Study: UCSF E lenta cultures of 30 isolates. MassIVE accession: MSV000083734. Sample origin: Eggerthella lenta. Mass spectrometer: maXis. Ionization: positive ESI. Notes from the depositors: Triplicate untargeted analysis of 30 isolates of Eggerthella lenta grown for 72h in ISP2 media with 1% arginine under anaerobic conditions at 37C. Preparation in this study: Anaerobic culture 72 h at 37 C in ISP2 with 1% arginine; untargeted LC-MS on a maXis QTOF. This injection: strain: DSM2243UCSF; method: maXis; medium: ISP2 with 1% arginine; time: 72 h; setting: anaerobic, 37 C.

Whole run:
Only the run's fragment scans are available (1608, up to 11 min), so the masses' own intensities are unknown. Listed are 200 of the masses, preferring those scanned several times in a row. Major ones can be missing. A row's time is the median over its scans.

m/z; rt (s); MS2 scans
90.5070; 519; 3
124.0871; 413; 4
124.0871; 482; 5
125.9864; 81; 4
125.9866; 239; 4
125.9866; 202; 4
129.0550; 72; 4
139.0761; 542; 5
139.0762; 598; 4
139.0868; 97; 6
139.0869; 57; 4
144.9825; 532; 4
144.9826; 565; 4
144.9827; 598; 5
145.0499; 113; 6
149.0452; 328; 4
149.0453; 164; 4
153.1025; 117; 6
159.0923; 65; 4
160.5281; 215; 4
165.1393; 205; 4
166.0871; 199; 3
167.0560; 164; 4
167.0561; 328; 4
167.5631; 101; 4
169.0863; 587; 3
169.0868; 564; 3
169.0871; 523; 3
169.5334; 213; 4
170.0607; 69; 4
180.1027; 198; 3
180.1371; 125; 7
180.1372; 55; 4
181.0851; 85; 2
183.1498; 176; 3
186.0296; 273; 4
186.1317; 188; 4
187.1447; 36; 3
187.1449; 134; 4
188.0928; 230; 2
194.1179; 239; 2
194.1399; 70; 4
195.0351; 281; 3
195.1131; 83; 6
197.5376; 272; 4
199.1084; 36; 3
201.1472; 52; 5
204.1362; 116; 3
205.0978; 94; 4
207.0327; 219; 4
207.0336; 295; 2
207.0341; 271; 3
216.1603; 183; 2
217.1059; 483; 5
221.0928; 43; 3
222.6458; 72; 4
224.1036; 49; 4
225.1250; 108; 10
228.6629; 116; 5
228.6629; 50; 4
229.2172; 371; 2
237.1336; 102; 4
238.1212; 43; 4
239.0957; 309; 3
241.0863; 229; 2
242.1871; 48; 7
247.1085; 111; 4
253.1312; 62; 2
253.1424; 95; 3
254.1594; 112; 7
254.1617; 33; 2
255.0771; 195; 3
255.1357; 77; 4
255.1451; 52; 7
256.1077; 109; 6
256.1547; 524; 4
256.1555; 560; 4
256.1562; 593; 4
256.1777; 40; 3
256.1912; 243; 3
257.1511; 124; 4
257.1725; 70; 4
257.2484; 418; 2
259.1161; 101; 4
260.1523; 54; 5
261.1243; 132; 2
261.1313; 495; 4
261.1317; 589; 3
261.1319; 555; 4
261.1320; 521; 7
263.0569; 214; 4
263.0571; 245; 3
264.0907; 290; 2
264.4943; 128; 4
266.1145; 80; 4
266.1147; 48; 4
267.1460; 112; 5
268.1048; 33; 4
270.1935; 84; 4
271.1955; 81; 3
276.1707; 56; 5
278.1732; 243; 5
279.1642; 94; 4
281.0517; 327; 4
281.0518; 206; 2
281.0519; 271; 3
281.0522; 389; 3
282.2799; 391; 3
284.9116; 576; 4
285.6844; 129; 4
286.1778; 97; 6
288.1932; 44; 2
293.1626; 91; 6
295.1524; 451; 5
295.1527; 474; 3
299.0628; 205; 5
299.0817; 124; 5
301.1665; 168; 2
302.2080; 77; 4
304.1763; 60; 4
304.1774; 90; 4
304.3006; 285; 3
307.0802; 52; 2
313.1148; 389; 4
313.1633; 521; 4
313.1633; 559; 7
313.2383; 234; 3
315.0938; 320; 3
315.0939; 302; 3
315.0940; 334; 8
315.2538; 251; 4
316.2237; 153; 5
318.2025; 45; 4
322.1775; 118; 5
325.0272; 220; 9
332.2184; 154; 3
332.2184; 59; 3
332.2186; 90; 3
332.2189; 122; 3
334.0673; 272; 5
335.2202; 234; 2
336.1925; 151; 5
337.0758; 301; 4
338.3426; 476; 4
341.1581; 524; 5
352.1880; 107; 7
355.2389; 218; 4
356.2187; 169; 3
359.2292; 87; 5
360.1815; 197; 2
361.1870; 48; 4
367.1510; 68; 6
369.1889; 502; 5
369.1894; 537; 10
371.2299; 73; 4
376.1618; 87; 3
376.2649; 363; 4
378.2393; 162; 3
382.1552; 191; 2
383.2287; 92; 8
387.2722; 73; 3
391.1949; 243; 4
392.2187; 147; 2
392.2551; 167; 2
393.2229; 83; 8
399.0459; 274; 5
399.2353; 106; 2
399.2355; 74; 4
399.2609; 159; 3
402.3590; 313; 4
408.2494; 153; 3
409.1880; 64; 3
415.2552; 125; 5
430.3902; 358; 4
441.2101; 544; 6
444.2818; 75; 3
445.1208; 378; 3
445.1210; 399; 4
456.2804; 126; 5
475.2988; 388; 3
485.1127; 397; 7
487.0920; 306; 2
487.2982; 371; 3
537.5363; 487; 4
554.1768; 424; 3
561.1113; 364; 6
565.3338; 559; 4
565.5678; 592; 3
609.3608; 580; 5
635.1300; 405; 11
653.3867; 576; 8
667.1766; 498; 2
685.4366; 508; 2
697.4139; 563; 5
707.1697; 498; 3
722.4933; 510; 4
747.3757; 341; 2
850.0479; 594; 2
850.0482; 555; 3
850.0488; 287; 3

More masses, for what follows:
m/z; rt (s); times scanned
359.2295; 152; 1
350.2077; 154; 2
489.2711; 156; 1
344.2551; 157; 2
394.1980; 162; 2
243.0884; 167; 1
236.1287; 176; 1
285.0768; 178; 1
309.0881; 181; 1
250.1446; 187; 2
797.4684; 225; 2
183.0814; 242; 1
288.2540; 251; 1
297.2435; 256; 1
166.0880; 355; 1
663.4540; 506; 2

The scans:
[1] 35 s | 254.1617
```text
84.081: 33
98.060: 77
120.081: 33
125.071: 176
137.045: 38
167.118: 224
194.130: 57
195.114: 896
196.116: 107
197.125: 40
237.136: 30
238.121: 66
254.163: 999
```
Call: [M+H]+ of C11H19N5O2; a weak lead is Verpacamide A, NC(N)=NCCCC1NC(=O)C2CCCN2C1=O or something close to it. Likely class: Carboxylic acids and derivatives.
Annotated peaks:
- m/z 254.163 precursor
- m/z 195.114 C10H15N2O2+
- m/z 194.130 C10H16N3O+
- m/z 167.118 C9H15N2O+
- m/z 137.045 C5H5N4O+
- m/z 125.071 C6H9N2O+
- m/z 98.060 C5H8NO+

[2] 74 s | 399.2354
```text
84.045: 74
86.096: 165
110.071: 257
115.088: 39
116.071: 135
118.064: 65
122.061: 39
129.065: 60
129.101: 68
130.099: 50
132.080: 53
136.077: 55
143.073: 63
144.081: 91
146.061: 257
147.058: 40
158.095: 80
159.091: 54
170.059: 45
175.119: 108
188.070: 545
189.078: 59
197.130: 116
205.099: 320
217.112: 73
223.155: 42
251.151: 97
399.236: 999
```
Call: [M+H]+ of C17H30N6O5; a weak lead is Pyroglutamylisoleucylarginine, CCC(C)C(NC(=O)C1CCC(=O)N1)C(=O)NC(CCCN=C(N)N)C(=O)O or something close to it.
Annotated peaks:
- m/z 399.236 precursor
- m/z 251.151 C12H19N4O2+
- m/z 205.099 C11H13N2O2+
- m/z 189.078 C9H9N4O+
- m/z 188.070 C11H10NO2+
- m/z 175.119 C6H15N4O2+
- m/z 146.061 C9H8NO+
- m/z 144.081 C10H10N+
- m/z 143.073 C10H9N+•
- m/z 132.080 C9H10N+
- m/z 129.065 C5H9N2O2+
- m/z 122.061 C7H8NO+
- m/z 116.071 C5H10NO2+
- m/z 110.071 C5H8N3+
- m/z 86.096 C5H12N+
- m/z 84.045 C4H6NO+

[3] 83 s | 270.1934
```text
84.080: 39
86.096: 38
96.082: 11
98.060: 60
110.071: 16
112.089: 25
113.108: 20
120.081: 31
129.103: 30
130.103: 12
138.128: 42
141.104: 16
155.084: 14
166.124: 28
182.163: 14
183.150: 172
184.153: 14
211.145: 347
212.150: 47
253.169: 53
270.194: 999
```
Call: [M+H]+ of C12H23N5O2; a weak lead is cyclo(L-Leu-Arg), CC(C)CC1NC(=O)C(CCCNC(=N)N)NC1=O or something close to it. Likely class: Carboxylic acids and derivatives.
Annotated peaks:
- m/z 270.194 precursor
- m/z 211.145 C11H19N2O2+
- m/z 183.150 C10H19N2O+
- m/z 166.124 C10H16NO+
- m/z 138.128 C9H16N+
- m/z 129.103 C6H13N2O+
- m/z 120.081 C8H10N+
- m/z 113.108 C6H13N2+
- m/z 110.071 C5H8N3+
- m/z 98.060 C5H8NO+
- m/z 86.096 C5H12N+
- m/z 84.080 C5H10N+
Candidates for C12H23N5O2 [M+H]+, with the chance of each:
- cyclo(L-Leu-Arg), CC(C)CC1NC(=O)C(CCCNC(=N)N)NC1=O: 0.44
- CCC(C)C1NC(=O)C(CCCNC(=N)N)NC1=O (in silico): 0.07
- something else: 0.49

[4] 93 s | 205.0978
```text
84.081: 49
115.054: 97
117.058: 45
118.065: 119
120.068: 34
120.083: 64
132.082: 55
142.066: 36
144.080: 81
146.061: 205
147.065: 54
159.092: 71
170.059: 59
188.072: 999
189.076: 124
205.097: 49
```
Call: [M+H]+ of C11H12N2O2. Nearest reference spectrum Tryptophan, c12ccccc1c(CC(N)C(=O)O)c[nH]2; the fit is partial, so an isomer is as likely. The spectrum does not separate it from O=C(O)CNCc1c[nH]c2ccccc12. Belongs to Organoheterocyclic compounds > Indoles and derivatives.
Annotated peaks:
- m/z 205.097 precursor
- m/z 188.072 C11H10NO2+
- m/z 159.092 C10H11N2+
- m/z 146.061 C9H8NO+
- m/z 142.066 C10H8N+
- m/z 118.065 C8H8N+
- m/z 115.054 C9H7+

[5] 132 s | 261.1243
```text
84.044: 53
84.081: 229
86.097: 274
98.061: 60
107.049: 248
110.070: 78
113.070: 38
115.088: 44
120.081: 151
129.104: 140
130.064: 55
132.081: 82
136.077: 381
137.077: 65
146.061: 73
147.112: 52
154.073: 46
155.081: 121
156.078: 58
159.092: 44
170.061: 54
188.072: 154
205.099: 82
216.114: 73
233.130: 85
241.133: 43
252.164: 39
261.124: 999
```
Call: [M+H]+ of C14H16N2O3; a weak lead is cyclo(tyrosyl-prolyl), O=C1NC(Cc2ccc(O)cc2)C(=O)N2CCCC12 or something close to it. Likely class: Carboxylic acids and derivatives.
Annotated peaks:
- m/z 261.124 precursor
- m/z 233.130 C13H17N2O2+
- m/z 205.099 C11H13N2O2+
- m/z 170.061 C11H8NO+
- m/z 159.092 C10H11N2+
- m/z 155.081 C7H11N2O2+
- m/z 154.073 C7H10N2O2+•
- m/z 146.061 C9H8NO+
- m/z 136.077 C8H10NO+
- m/z 132.081 C9H10N+
- m/z 120.081 C8H10N+
- m/z 107.049 C7H7O+
- m/z 86.097 C5H12N+
- m/z 84.081 C5H10N+
- m/z 84.044 C4H6NO+

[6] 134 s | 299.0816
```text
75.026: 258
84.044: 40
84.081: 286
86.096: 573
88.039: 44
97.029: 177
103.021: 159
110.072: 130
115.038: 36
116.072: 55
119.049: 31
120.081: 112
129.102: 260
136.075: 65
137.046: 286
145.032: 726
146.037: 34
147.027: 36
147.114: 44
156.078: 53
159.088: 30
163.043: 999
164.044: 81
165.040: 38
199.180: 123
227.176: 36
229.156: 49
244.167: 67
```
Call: [M+H]+ of C11H14N4O4S, probably 5'-Methylthioinosine, CSCC1OC(n2cnc3c(=O)[nH]cnc32)C(O)C1O.
Annotated peaks:
- m/z 163.043 C6H11O3S+ (piece *C1OC(CSC)C(O)C1O)
- m/z 156.078 C6H10N3O2+
- m/z 145.032 C6H9O2S+
- m/z 137.046 C5H5N4O+ (piece *n1cnc2c(=O)[nH]cnc21)
- m/z 120.081 C8H10N+
- m/z 116.072 C5H10NO2+
- m/z 110.072 C5H8N3+
- m/z 103.021 C4H7OS+
- m/z 97.029 C5H5O2+
- m/z 88.039 C3H6NO2+
- m/z 86.096 C5H12N+
- m/z 84.081 C5H10N+
- m/z 75.026 C3H7S+
Candidates for C11H14N4O4S [M+H]+, with the chance of each:
- 5'-Methylthioinosine, CSCC1OC(n2cnc3c(=O)[nH]cnc32)C(O)C1O: 0.75
- something else: 0.25

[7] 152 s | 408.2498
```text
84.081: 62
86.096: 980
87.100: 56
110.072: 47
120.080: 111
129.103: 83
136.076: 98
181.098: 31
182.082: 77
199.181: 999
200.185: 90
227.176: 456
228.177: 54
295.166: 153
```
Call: [M+H]+ of C21H33N3O5; probably Leu-Leu-Tyr, CC(C)CC(N)C(=O)NC(CC(C)C)C(=O)NC(Cc1ccc(O)cc1)C(=O)O or a near isomer. Likely class: Polypeptides.
Annotated peaks:
- m/z 295.166 C15H23N2O4+
- m/z 227.176 C12H23N2O2+
- m/z 199.181 C11H23N2O+
- m/z 182.082 C9H12NO3+
- m/z 136.076 C8H10NO+
- m/z 129.103 C6H13N2O+
- m/z 120.080 C8H10N+
- m/z 110.072 C5H8N3+
- m/z 86.096 C5H12N+
- m/z 84.081 C5H10N+
Candidates for C21H33N3O5 [M+H]+, with the chance of each:
- Leu-Leu-Tyr, CC(C)CC(N)C(=O)NC(CC(C)C)C(=O)NC(Cc1ccc(O)cc1)C(=O)O: 0.07
- Leu-Ile-Tyr, CCC(C)C(NC(=O)C(N)CC(C)C)C(=O)NC(Cc1ccc(O)cc1)C(=O)O: 0.05
- Ile-Leu-Tyr, CCC(C)C(N)C(=O)NC(CC(C)C)C(=O)NC(Cc1ccc(O)cc1)C(=O)O: 0.03
- something else: 0.85

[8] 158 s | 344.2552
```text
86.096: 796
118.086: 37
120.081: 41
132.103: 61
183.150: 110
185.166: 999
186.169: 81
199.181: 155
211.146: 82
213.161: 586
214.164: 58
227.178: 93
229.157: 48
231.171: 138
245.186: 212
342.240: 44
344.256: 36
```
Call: [M+H]+ of C17H33N3O4; a weak lead is Val-Leu-Ile, CCC(C)C(NC(=O)C(CC(C)C)NC(=O)C(N)C(C)C)C(=O)O or something close to it. Likely class: Polypeptides.
Annotated peaks:
- m/z 344.256 precursor
- m/z 245.186 C12H25N2O3+
- m/z 231.171 C11H23N2O3+
- m/z 213.161 C11H21N2O2+
- m/z 211.146 C11H19N2O2+
- m/z 199.181 C11H23N2O+
- m/z 185.166 C10H21N2O+
- m/z 183.150 C10H19N2O+
- m/z 132.103 C6H14NO2+
- m/z 120.081 C8H10N+
- m/z 86.096 C5H12N+

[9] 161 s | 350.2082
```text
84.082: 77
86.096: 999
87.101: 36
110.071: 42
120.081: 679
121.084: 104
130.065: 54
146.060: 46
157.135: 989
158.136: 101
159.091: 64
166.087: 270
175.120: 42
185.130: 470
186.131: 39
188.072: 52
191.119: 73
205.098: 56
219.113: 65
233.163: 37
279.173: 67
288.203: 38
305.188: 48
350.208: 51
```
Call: [M+H]+ of C18H27N3O4; a weak lead is Ala-Leu-Phe, CC(C)CC(NC(=O)C(C)N)C(=O)NC(Cc1ccccc1)C(=O)O or something close to it.
Annotated peaks:
- m/z 350.208 precursor
- m/z 305.188 C17H25N2O3+
- m/z 219.113 C12H15N2O2+
- m/z 205.098 C11H13N2O2+
- m/z 191.119 C11H15N2O+
- m/z 185.130 C9H17N2O2+
- m/z 166.087 C9H12NO2+
- m/z 157.135 C8H17N2O+
- m/z 146.060 C9H8NO+
- m/z 130.065 C9H8N+
- m/z 120.081 C8H10N+
- m/z 110.071 C5H8N3+
- m/z 86.096 C5H12N+
- m/z 84.082 C5H10N+
Candidates for C18H27N3O4 [M+H]+, with the chance of each:
- Ala-Leu-Phe, CC(C)CC(NC(=O)C(C)N)C(=O)NC(Cc1ccccc1)C(=O)O: 0.40
- Ala-Ile-Phe, CCC(C)C(NC(=O)C(C)N)C(=O)NC(Cc1ccccc1)C(=O)O: 0.04
- Ala-Phe-Leu, CC(C)CC(NC(=O)C(Cc1ccccc1)NC(=O)C(C)N)C(=O)O: 0.03
- something else: 0.53

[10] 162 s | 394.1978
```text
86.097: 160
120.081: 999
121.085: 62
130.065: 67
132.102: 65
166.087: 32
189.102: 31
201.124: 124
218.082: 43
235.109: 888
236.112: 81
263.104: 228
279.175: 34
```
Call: [M+H]+ of C19H27N3O6; a weak lead is Leu-Phe-Asp, CC(C)CC(N)C(=O)NC(Cc1ccccc1)C(=O)NC(CC(=O)O)C(=O)O or something close to it.
Annotated peaks:
- m/z 263.104 C13H15N2O4+
- m/z 235.109 C12H15N2O3+
- m/z 218.082 C12H12NO3+
- m/z 201.124 C9H17N2O3+
- m/z 132.102 C6H14NO2+
- m/z 130.065 C9H8N+
- m/z 120.081 C8H10N+
- m/z 86.097 C5H12N+

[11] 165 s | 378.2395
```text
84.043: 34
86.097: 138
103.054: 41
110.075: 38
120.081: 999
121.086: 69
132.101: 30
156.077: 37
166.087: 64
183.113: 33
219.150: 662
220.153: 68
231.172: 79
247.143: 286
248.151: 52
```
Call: [M+H]+ of C20H31N3O4; a weak lead is Phe-Leu-Val, CC(C)CC(NC(=O)C(N)Cc1ccccc1)C(=O)NC(C(=O)O)C(C)C or something close to it.
Annotated peaks:
- m/z 247.143 C14H19N2O2+
- m/z 219.150 C13H19N2O+
- m/z 166.087 C9H12NO2+
- m/z 120.081 C8H10N+
- m/z 103.054 C8H7+
- m/z 86.097 C5H12N+

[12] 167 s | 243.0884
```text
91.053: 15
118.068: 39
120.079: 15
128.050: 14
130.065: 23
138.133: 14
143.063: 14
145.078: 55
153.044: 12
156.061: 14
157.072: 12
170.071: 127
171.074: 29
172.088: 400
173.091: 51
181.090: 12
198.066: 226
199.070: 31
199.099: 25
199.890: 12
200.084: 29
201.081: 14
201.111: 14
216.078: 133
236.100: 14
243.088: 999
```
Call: C12H10N4O2, seen as [M+H]+; assigned to lumichrome, Cc1cc2nc3[nH]c(=O)[nH]c(=O)c3nc2cc1C. Likely class: Pteridines and derivatives.
Annotated peaks:
- m/z 243.088 precursor
- m/z 216.078 C11H10N3O2+
- m/z 199.099 C11H11N4+
- m/z 198.066 C11H8N3O+
- m/z 172.088 C10H10N3+
- m/z 170.071 C10H8N3+
- m/z 130.065 C9H8N+
Candidates for C12H10N4O2 [M+H]+, with the chance of each:
- lumichrome, Cc1cc2nc3[nH]c(=O)[nH]c(=O)c3nc2cc1C: 0.90
- something else: 0.10

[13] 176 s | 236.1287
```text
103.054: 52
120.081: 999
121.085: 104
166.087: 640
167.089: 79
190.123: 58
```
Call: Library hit: Phe-C4:0; C13H17NO3; [M+H]+; CCCC(=O)NC(Cc1ccccc1)C(=O)O. A positional isomer or stereoisomer could give the same spectrum.
Annotated peaks:
- m/z 190.123 C12H16NO+
- m/z 166.087 C9H12NO2+ (piece *NC(Cc1ccccc1)C(=O)O)
- m/z 120.081 C8H10N+ phenylalanine immonium
- m/z 103.054 C8H7+

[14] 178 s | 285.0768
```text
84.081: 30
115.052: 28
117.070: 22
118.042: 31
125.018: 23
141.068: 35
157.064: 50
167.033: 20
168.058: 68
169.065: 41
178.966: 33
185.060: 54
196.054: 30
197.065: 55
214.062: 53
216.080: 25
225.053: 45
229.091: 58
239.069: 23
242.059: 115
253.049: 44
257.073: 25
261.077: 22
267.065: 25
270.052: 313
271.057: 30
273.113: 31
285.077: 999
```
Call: [M+H]+ of C16H12O5; a weak lead is Glycitein, COc1cc2c(=O)c(-c3ccc(O)cc3)coc2cc1O or something close to it. Likely class: Isoflavonoids.
Annotated peaks:
- m/z 285.077 precursor
- m/z 270.052 C15H10O5+•
- m/z 267.065 C16H11O4+
- m/z 253.049 C15H9O4+
- m/z 242.059 C14H10O4+•
- m/z 239.069 C15H11O3+
- m/z 214.062 C13H10O3+•
- m/z 185.060 C12H9O2+
- m/z 169.065 C12H9O+
- m/z 168.058 C12H8O+•
- m/z 167.033 C8H7O4+
- m/z 118.042 C8H6O+•
- m/z 117.070 C9H9+

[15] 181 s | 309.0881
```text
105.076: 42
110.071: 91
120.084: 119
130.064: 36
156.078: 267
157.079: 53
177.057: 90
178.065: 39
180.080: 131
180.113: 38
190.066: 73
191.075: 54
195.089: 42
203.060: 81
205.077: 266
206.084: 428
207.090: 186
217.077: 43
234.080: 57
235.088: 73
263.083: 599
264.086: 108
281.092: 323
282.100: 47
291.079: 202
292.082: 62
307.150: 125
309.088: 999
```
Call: [M+H]+ of C17H12N2O4; best candidate, uncertain: Flazin, O=C(O)c1cc2c([nH]c3ccccc32)c(-c2ccc(CO)o2)n1.
Annotated peaks:
- m/z 309.088 precursor
- m/z 281.092 C16H13N2O3+
- m/z 263.083 C16H11N2O2+
- m/z 235.088 C15H11N2O+
- m/z 217.077 C15H9N2+
- m/z 206.084 C14H10N2+•
- m/z 205.077 C14H9N2+
- m/z 190.066 C14H8N+
- m/z 180.080 C13H10N+
- m/z 178.065 C13H8N+
- m/z 177.057 C13H7N+•
Candidates for C17H12N2O4 [M+H]+, with the chance of each:
- Flazin, O=C(O)c1cc2c([nH]c3ccccc32)c(-c2ccc(CO)o2)n1: 0.53
- O=C1c2ncccc2-c2[nH]c(=O)c3cc(CO)c(CO)cc3c21: 0.05
- something else: 0.42

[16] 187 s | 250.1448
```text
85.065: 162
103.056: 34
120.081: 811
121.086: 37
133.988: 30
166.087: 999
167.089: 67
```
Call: Tentative: 2-pentanamido-3-phenylpropanoic acid (C14H19NO3, [M+H]+), CCCCC(=O)NC(Cc1ccccc1)C(=O)O, or a close isomer.
Annotated peaks:
- m/z 166.087 C9H12NO2+
- m/z 120.081 C8H10N+
- m/z 85.065 C5H9O+

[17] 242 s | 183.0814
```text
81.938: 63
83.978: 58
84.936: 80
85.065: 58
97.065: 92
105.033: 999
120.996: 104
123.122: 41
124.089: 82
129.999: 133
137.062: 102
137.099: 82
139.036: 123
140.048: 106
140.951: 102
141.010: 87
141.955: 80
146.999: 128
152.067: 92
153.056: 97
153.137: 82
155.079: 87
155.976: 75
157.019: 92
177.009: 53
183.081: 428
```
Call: [M+H]+ of C13H10O; best candidate, uncertain: Benzophenone, O=C(c1ccccc1)c1ccccc1. A better scan would help confirm this.
Annotated peaks:
- m/z 183.081 precursor
- m/z 105.033 C7H5O+
Candidates for C13H10O [M+H]+, with the chance of each:
- Benzophenone, O=C(c1ccccc1)c1ccccc1: 0.53
- Atractylodin, CC=CC#CC#CC=Cc1ccco1: 0.09
- Carlina oxide, C(#Cc1ccco1)Cc1ccccc1: 0.03
- something else: 0.35

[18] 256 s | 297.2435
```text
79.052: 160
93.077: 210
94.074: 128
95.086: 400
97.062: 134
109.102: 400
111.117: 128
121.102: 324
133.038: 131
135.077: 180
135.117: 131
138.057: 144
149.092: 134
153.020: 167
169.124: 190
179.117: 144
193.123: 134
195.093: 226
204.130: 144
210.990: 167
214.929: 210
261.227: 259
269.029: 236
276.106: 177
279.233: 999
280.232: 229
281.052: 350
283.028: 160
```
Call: A weak lead: FA 18:2;O, C18H32O3, [M+H]+. Much of the strong signal is not assigned to this ion.

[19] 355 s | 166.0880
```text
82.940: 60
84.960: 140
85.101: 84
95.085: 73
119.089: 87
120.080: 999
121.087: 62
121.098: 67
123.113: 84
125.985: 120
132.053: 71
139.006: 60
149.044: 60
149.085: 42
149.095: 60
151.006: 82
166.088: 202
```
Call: [M+H]+ of C9H11NO2, probably Phenylalanine, NC(Cc1ccccc1)C(=O)O.
Annotated peaks:
- m/z 166.088 precursor
- m/z 120.080 C8H10N+ phenylalanine immonium
- m/z 95.085 C7H11+
Candidates for C9H11NO2 [M+H]+, with the chance of each:
- Phenylalanine, NC(Cc1ccccc1)C(=O)O: 0.86
- something else: 0.14

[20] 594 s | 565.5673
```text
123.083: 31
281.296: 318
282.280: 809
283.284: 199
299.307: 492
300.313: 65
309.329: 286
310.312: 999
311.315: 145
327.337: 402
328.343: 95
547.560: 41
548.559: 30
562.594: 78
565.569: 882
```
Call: [M+H]+ of C36H72N2O2; probably N-[2-(hexadecanoylamino)ethyl]octadecanamide, CCCCCCCCCCCCCCCCCC(=O)NCCNC(=O)CCCCCCCCCCCCCCC or a near isomer.
Annotated peaks:
- m/z 565.569 precursor
- m/z 547.560 C36H71N2O+
- m/z 327.337 C20H43N2O+
- m/z 310.312 C20H40NO+
- m/z 299.307 C18H39N2O+
- m/z 282.280 C18H36NO+
- m/z 281.296 C18H37N2+

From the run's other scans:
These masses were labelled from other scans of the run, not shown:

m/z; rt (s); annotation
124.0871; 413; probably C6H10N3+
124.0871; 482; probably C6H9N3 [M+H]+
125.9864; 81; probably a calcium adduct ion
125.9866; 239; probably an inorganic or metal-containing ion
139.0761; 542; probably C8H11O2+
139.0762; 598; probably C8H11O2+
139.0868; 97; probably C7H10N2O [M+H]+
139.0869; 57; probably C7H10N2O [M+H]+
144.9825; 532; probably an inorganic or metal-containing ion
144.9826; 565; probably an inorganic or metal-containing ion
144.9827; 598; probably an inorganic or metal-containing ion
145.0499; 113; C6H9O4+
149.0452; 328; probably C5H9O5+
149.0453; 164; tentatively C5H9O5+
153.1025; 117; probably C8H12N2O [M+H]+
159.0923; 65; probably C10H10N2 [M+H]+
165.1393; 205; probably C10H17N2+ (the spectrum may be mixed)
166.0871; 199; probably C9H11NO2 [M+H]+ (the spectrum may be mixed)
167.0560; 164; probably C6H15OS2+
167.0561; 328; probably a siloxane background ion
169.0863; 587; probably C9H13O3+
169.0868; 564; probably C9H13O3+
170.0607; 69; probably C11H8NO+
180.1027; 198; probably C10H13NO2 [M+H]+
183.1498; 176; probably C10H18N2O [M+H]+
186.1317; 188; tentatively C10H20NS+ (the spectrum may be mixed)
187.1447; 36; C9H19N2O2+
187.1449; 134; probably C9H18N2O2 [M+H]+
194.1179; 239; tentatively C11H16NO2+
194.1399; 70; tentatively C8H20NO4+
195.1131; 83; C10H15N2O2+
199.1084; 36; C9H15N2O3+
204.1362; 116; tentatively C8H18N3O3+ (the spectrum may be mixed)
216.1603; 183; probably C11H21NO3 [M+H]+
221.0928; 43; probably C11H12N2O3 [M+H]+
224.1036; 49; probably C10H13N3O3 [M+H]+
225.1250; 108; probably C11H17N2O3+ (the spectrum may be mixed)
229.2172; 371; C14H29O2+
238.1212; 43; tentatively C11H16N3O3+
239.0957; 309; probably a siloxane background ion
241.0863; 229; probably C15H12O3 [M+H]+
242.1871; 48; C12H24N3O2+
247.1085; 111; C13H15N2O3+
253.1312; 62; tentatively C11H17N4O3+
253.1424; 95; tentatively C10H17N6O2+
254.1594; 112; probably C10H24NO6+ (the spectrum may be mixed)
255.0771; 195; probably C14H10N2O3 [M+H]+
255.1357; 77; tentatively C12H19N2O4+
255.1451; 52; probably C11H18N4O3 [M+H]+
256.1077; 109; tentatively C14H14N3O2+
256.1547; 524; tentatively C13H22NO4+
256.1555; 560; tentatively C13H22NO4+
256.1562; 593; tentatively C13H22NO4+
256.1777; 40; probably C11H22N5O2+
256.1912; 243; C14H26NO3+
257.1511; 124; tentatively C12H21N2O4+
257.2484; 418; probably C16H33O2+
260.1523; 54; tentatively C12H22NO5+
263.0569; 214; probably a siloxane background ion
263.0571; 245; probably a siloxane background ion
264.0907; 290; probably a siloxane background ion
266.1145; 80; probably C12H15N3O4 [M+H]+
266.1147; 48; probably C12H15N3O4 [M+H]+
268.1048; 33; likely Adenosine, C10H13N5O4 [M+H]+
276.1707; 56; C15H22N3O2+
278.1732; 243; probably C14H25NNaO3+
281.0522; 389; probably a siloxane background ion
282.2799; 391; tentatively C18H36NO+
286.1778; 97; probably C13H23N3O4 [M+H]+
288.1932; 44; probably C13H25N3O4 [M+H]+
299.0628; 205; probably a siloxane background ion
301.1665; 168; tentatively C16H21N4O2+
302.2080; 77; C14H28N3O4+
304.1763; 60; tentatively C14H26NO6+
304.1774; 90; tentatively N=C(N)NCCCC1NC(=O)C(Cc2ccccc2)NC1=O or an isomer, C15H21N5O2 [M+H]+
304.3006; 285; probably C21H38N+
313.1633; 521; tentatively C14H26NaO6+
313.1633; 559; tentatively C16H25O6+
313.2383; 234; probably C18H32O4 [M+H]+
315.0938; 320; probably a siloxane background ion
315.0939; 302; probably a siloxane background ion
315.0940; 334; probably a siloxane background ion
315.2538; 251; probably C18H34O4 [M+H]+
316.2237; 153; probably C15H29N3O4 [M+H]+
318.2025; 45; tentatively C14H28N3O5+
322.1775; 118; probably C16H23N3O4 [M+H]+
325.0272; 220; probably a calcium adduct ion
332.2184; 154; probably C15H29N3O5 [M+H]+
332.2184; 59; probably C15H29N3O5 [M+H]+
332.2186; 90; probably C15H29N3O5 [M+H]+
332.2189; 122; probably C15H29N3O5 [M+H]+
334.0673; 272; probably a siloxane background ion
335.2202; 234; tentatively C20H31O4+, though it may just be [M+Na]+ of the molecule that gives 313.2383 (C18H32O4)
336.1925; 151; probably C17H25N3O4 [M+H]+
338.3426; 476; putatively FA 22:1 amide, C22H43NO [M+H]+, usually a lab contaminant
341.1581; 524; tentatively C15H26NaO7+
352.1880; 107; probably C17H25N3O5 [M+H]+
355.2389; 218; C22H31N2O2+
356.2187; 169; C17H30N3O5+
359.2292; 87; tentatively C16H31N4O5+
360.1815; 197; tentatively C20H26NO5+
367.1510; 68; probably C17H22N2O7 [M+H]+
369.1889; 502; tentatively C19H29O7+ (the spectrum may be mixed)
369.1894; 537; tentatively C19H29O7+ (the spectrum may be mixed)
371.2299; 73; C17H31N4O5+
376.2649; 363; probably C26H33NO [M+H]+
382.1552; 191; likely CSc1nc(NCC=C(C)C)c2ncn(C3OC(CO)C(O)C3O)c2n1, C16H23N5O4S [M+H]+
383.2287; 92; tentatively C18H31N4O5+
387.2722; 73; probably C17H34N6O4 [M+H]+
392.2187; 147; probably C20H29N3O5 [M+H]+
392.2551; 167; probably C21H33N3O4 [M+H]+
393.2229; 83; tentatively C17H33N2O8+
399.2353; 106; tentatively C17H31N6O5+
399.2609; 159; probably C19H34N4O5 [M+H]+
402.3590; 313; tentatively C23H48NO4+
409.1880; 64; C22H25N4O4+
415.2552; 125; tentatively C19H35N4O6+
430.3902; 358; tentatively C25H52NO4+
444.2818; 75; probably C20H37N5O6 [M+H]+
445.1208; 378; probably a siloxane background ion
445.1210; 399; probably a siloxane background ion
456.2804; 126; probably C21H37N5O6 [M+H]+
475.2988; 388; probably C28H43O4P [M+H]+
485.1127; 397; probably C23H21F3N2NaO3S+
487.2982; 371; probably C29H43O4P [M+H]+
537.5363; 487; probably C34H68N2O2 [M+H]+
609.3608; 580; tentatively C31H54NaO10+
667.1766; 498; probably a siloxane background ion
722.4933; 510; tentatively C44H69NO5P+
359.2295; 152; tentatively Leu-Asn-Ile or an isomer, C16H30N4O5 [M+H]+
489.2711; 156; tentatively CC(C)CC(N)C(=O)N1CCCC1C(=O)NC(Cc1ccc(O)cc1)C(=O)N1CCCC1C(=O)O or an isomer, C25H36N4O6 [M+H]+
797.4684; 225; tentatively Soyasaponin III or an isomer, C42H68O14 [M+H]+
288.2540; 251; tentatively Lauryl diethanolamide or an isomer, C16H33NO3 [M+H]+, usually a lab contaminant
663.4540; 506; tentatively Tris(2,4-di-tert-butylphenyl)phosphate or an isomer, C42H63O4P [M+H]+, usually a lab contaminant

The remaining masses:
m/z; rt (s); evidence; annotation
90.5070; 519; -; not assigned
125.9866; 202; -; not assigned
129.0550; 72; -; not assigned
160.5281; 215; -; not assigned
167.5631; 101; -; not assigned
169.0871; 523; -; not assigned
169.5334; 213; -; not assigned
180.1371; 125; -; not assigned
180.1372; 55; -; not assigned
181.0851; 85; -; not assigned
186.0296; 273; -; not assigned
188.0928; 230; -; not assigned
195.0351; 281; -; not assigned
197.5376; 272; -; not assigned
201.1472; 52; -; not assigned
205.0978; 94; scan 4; tentatively Tryptophan or an isomer, C11H12N2O2 [M+H]+
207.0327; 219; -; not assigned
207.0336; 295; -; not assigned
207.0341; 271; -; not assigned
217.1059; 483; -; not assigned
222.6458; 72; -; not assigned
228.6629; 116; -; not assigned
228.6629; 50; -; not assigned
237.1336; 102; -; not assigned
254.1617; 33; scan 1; tentatively Verpacamide A or an isomer, C11H19N5O2 [M+H]+
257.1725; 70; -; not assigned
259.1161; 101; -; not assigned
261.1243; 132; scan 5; tentatively cyclo(tyrosyl-prolyl) or an isomer, C14H16N2O3 [M+H]+
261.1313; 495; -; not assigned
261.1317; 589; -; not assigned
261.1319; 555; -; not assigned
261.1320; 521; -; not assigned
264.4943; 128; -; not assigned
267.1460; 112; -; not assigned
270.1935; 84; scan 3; tentatively cyclo(L-Leu-Arg) or an isomer, C12H23N5O2 [M+H]+
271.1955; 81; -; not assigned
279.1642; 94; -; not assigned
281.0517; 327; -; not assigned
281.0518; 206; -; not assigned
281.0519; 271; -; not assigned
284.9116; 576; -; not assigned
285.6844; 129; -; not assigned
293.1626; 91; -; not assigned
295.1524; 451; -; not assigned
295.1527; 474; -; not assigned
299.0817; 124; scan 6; likely 5'-Methylthioinosine, C11H14N4O4S [M+H]+
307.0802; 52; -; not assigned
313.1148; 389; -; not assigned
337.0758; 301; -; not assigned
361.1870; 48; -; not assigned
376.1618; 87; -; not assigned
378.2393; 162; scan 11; tentatively Phe-Leu-Val or an isomer, C20H31N3O4 [M+H]+
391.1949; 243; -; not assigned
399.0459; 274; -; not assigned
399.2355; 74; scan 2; tentatively Pyroglutamylisoleucylarginine or an isomer, C17H30N6O5 [M+H]+
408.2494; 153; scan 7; likely Leu-Leu-Tyr or an isomer, C21H33N3O5 [M+H]+
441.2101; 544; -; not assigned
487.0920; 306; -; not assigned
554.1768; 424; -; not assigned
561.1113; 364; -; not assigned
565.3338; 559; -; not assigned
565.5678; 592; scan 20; likely N-[2-(hexadecanoylamino)ethyl]octadecanamide or an isomer, C36H72N2O2 [M+H]+, usually a lab contaminant
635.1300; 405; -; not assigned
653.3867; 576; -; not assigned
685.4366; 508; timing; probably [M+Na]+ of the molecule that gives 663.4540 (tentatively Tris(2,4-di-tert-butylphenyl)phosphate or an isomer), usually a lab contaminant
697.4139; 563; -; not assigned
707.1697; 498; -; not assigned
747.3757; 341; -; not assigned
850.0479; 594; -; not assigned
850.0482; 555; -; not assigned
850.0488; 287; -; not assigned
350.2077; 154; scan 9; tentatively Ala-Leu-Phe or an isomer, C18H27N3O4 [M+H]+
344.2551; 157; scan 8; tentatively Val-Leu-Ile or an isomer, C17H33N3O4 [M+H]+
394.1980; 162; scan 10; tentatively Leu-Phe-Asp or an isomer, C19H27N3O6 [M+H]+
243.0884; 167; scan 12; lumichrome, C12H10N4O2 [M+H]+
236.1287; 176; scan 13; putatively Phe-C4:0, C13H17NO3 [M+H]+
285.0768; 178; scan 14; tentatively Glycitein or an isomer, C16H12O5 [M+H]+
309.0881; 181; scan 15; tentatively Flazin, C17H12N2O4 [M+H]+
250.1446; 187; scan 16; tentatively 2-pentanamido-3-phenylpropanoic acid or an isomer, C14H19NO3 [M+H]+
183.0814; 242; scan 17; tentatively Benzophenone, C13H10O [M+H]+, usually a lab contaminant
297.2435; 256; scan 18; tentatively FA 18:2;O, C18H32O3 [M+H]+ (the spectrum may be mixed)
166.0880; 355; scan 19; likely Phenylalanine, C9H11NO2 [M+H]+

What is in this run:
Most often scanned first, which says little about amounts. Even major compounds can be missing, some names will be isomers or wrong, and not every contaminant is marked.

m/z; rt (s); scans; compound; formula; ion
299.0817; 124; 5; likely 5'-Methylthioinosine; C11H14N4O4S; [M+H]+
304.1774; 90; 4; tentatively N=C(N)NCCCC1NC(=O)C(Cc2ccccc2)NC1=O or an isomer; C15H21N5O2; [M+H]+
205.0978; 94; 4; tentatively Tryptophan or an isomer; C11H12N2O2; [M+H]+
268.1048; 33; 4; likely Adenosine; C10H13N5O4; [M+H]+
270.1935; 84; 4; tentatively cyclo(L-Leu-Arg) or an isomer; C12H23N5O2; [M+H]+
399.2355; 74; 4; tentatively Pyroglutamylisoleucylarginine or an isomer; C17H30N6O5; [M+H]+
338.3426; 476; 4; putatively FA 22:1 amide, usually a lab contaminant; C22H43NO; [M+H]+
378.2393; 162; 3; tentatively Phe-Leu-Val or an isomer; C20H31N3O4; [M+H]+
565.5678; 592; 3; likely N-[2-(hexadecanoylamino)ethyl]octadecanamide or an isomer, usually a lab contaminant; C36H72N2O2; [M+H]+
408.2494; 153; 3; likely Leu-Leu-Tyr or an isomer; C21H33N3O5; [M+H]+
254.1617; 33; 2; tentatively Verpacamide A or an isomer; C11H19N5O2; [M+H]+
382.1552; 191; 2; likely CSc1nc(NCC=C(C)C)c2ncn(C3OC(CO)C(O)C3O)c2n1; C16H23N5O4S; [M+H]+
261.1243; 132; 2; tentatively cyclo(tyrosyl-prolyl) or an isomer; C14H16N2O3; [M+H]+
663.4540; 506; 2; tentatively Tris(2,4-di-tert-butylphenyl)phosphate or an isomer, usually a lab contaminant; C42H63O4P; [M+H]+
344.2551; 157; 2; tentatively Val-Leu-Ile or an isomer; C17H33N3O4; [M+H]+
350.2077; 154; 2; tentatively Ala-Leu-Phe or an isomer; C18H27N3O4; [M+H]+
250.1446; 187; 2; tentatively 2-pentanamido-3-phenylpropanoic acid or an isomer; C14H19NO3; [M+H]+
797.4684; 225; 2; tentatively Soyasaponin III or an isomer; C42H68O14; [M+H]+
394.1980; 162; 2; tentatively Leu-Phe-Asp or an isomer; C19H27N3O6; [M+H]+
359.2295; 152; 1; tentatively Leu-Asn-Ile or an isomer; C16H30N4O5; [M+H]+
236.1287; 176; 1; putatively Phe-C4:0; C13H17NO3; [M+H]+
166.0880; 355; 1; likely Phenylalanine; C9H11NO2; [M+H]+
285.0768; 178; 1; tentatively Glycitein or an isomer; C16H12O5; [M+H]+
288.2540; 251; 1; tentatively Lauryl diethanolamide or an isomer, usually a lab contaminant; C16H33NO3; [M+H]+
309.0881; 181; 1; tentatively Flazin; C17H12N2O4; [M+H]+
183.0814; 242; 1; tentatively Benzophenone, usually a lab contaminant; C13H10O; [M+H]+
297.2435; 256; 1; tentatively FA 18:2;O (the spectrum may be mixed); C18H32O3; [M+H]+
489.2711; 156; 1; tentatively CC(C)CC(N)C(=O)N1CCCC1C(=O)NC(Cc1ccc(O)cc1)C(=O)N1CCCC1C(=O)O or an isomer; C25H36N4O6; [M+H]+
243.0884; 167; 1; lumichrome; C12H10N4O2; [M+H]+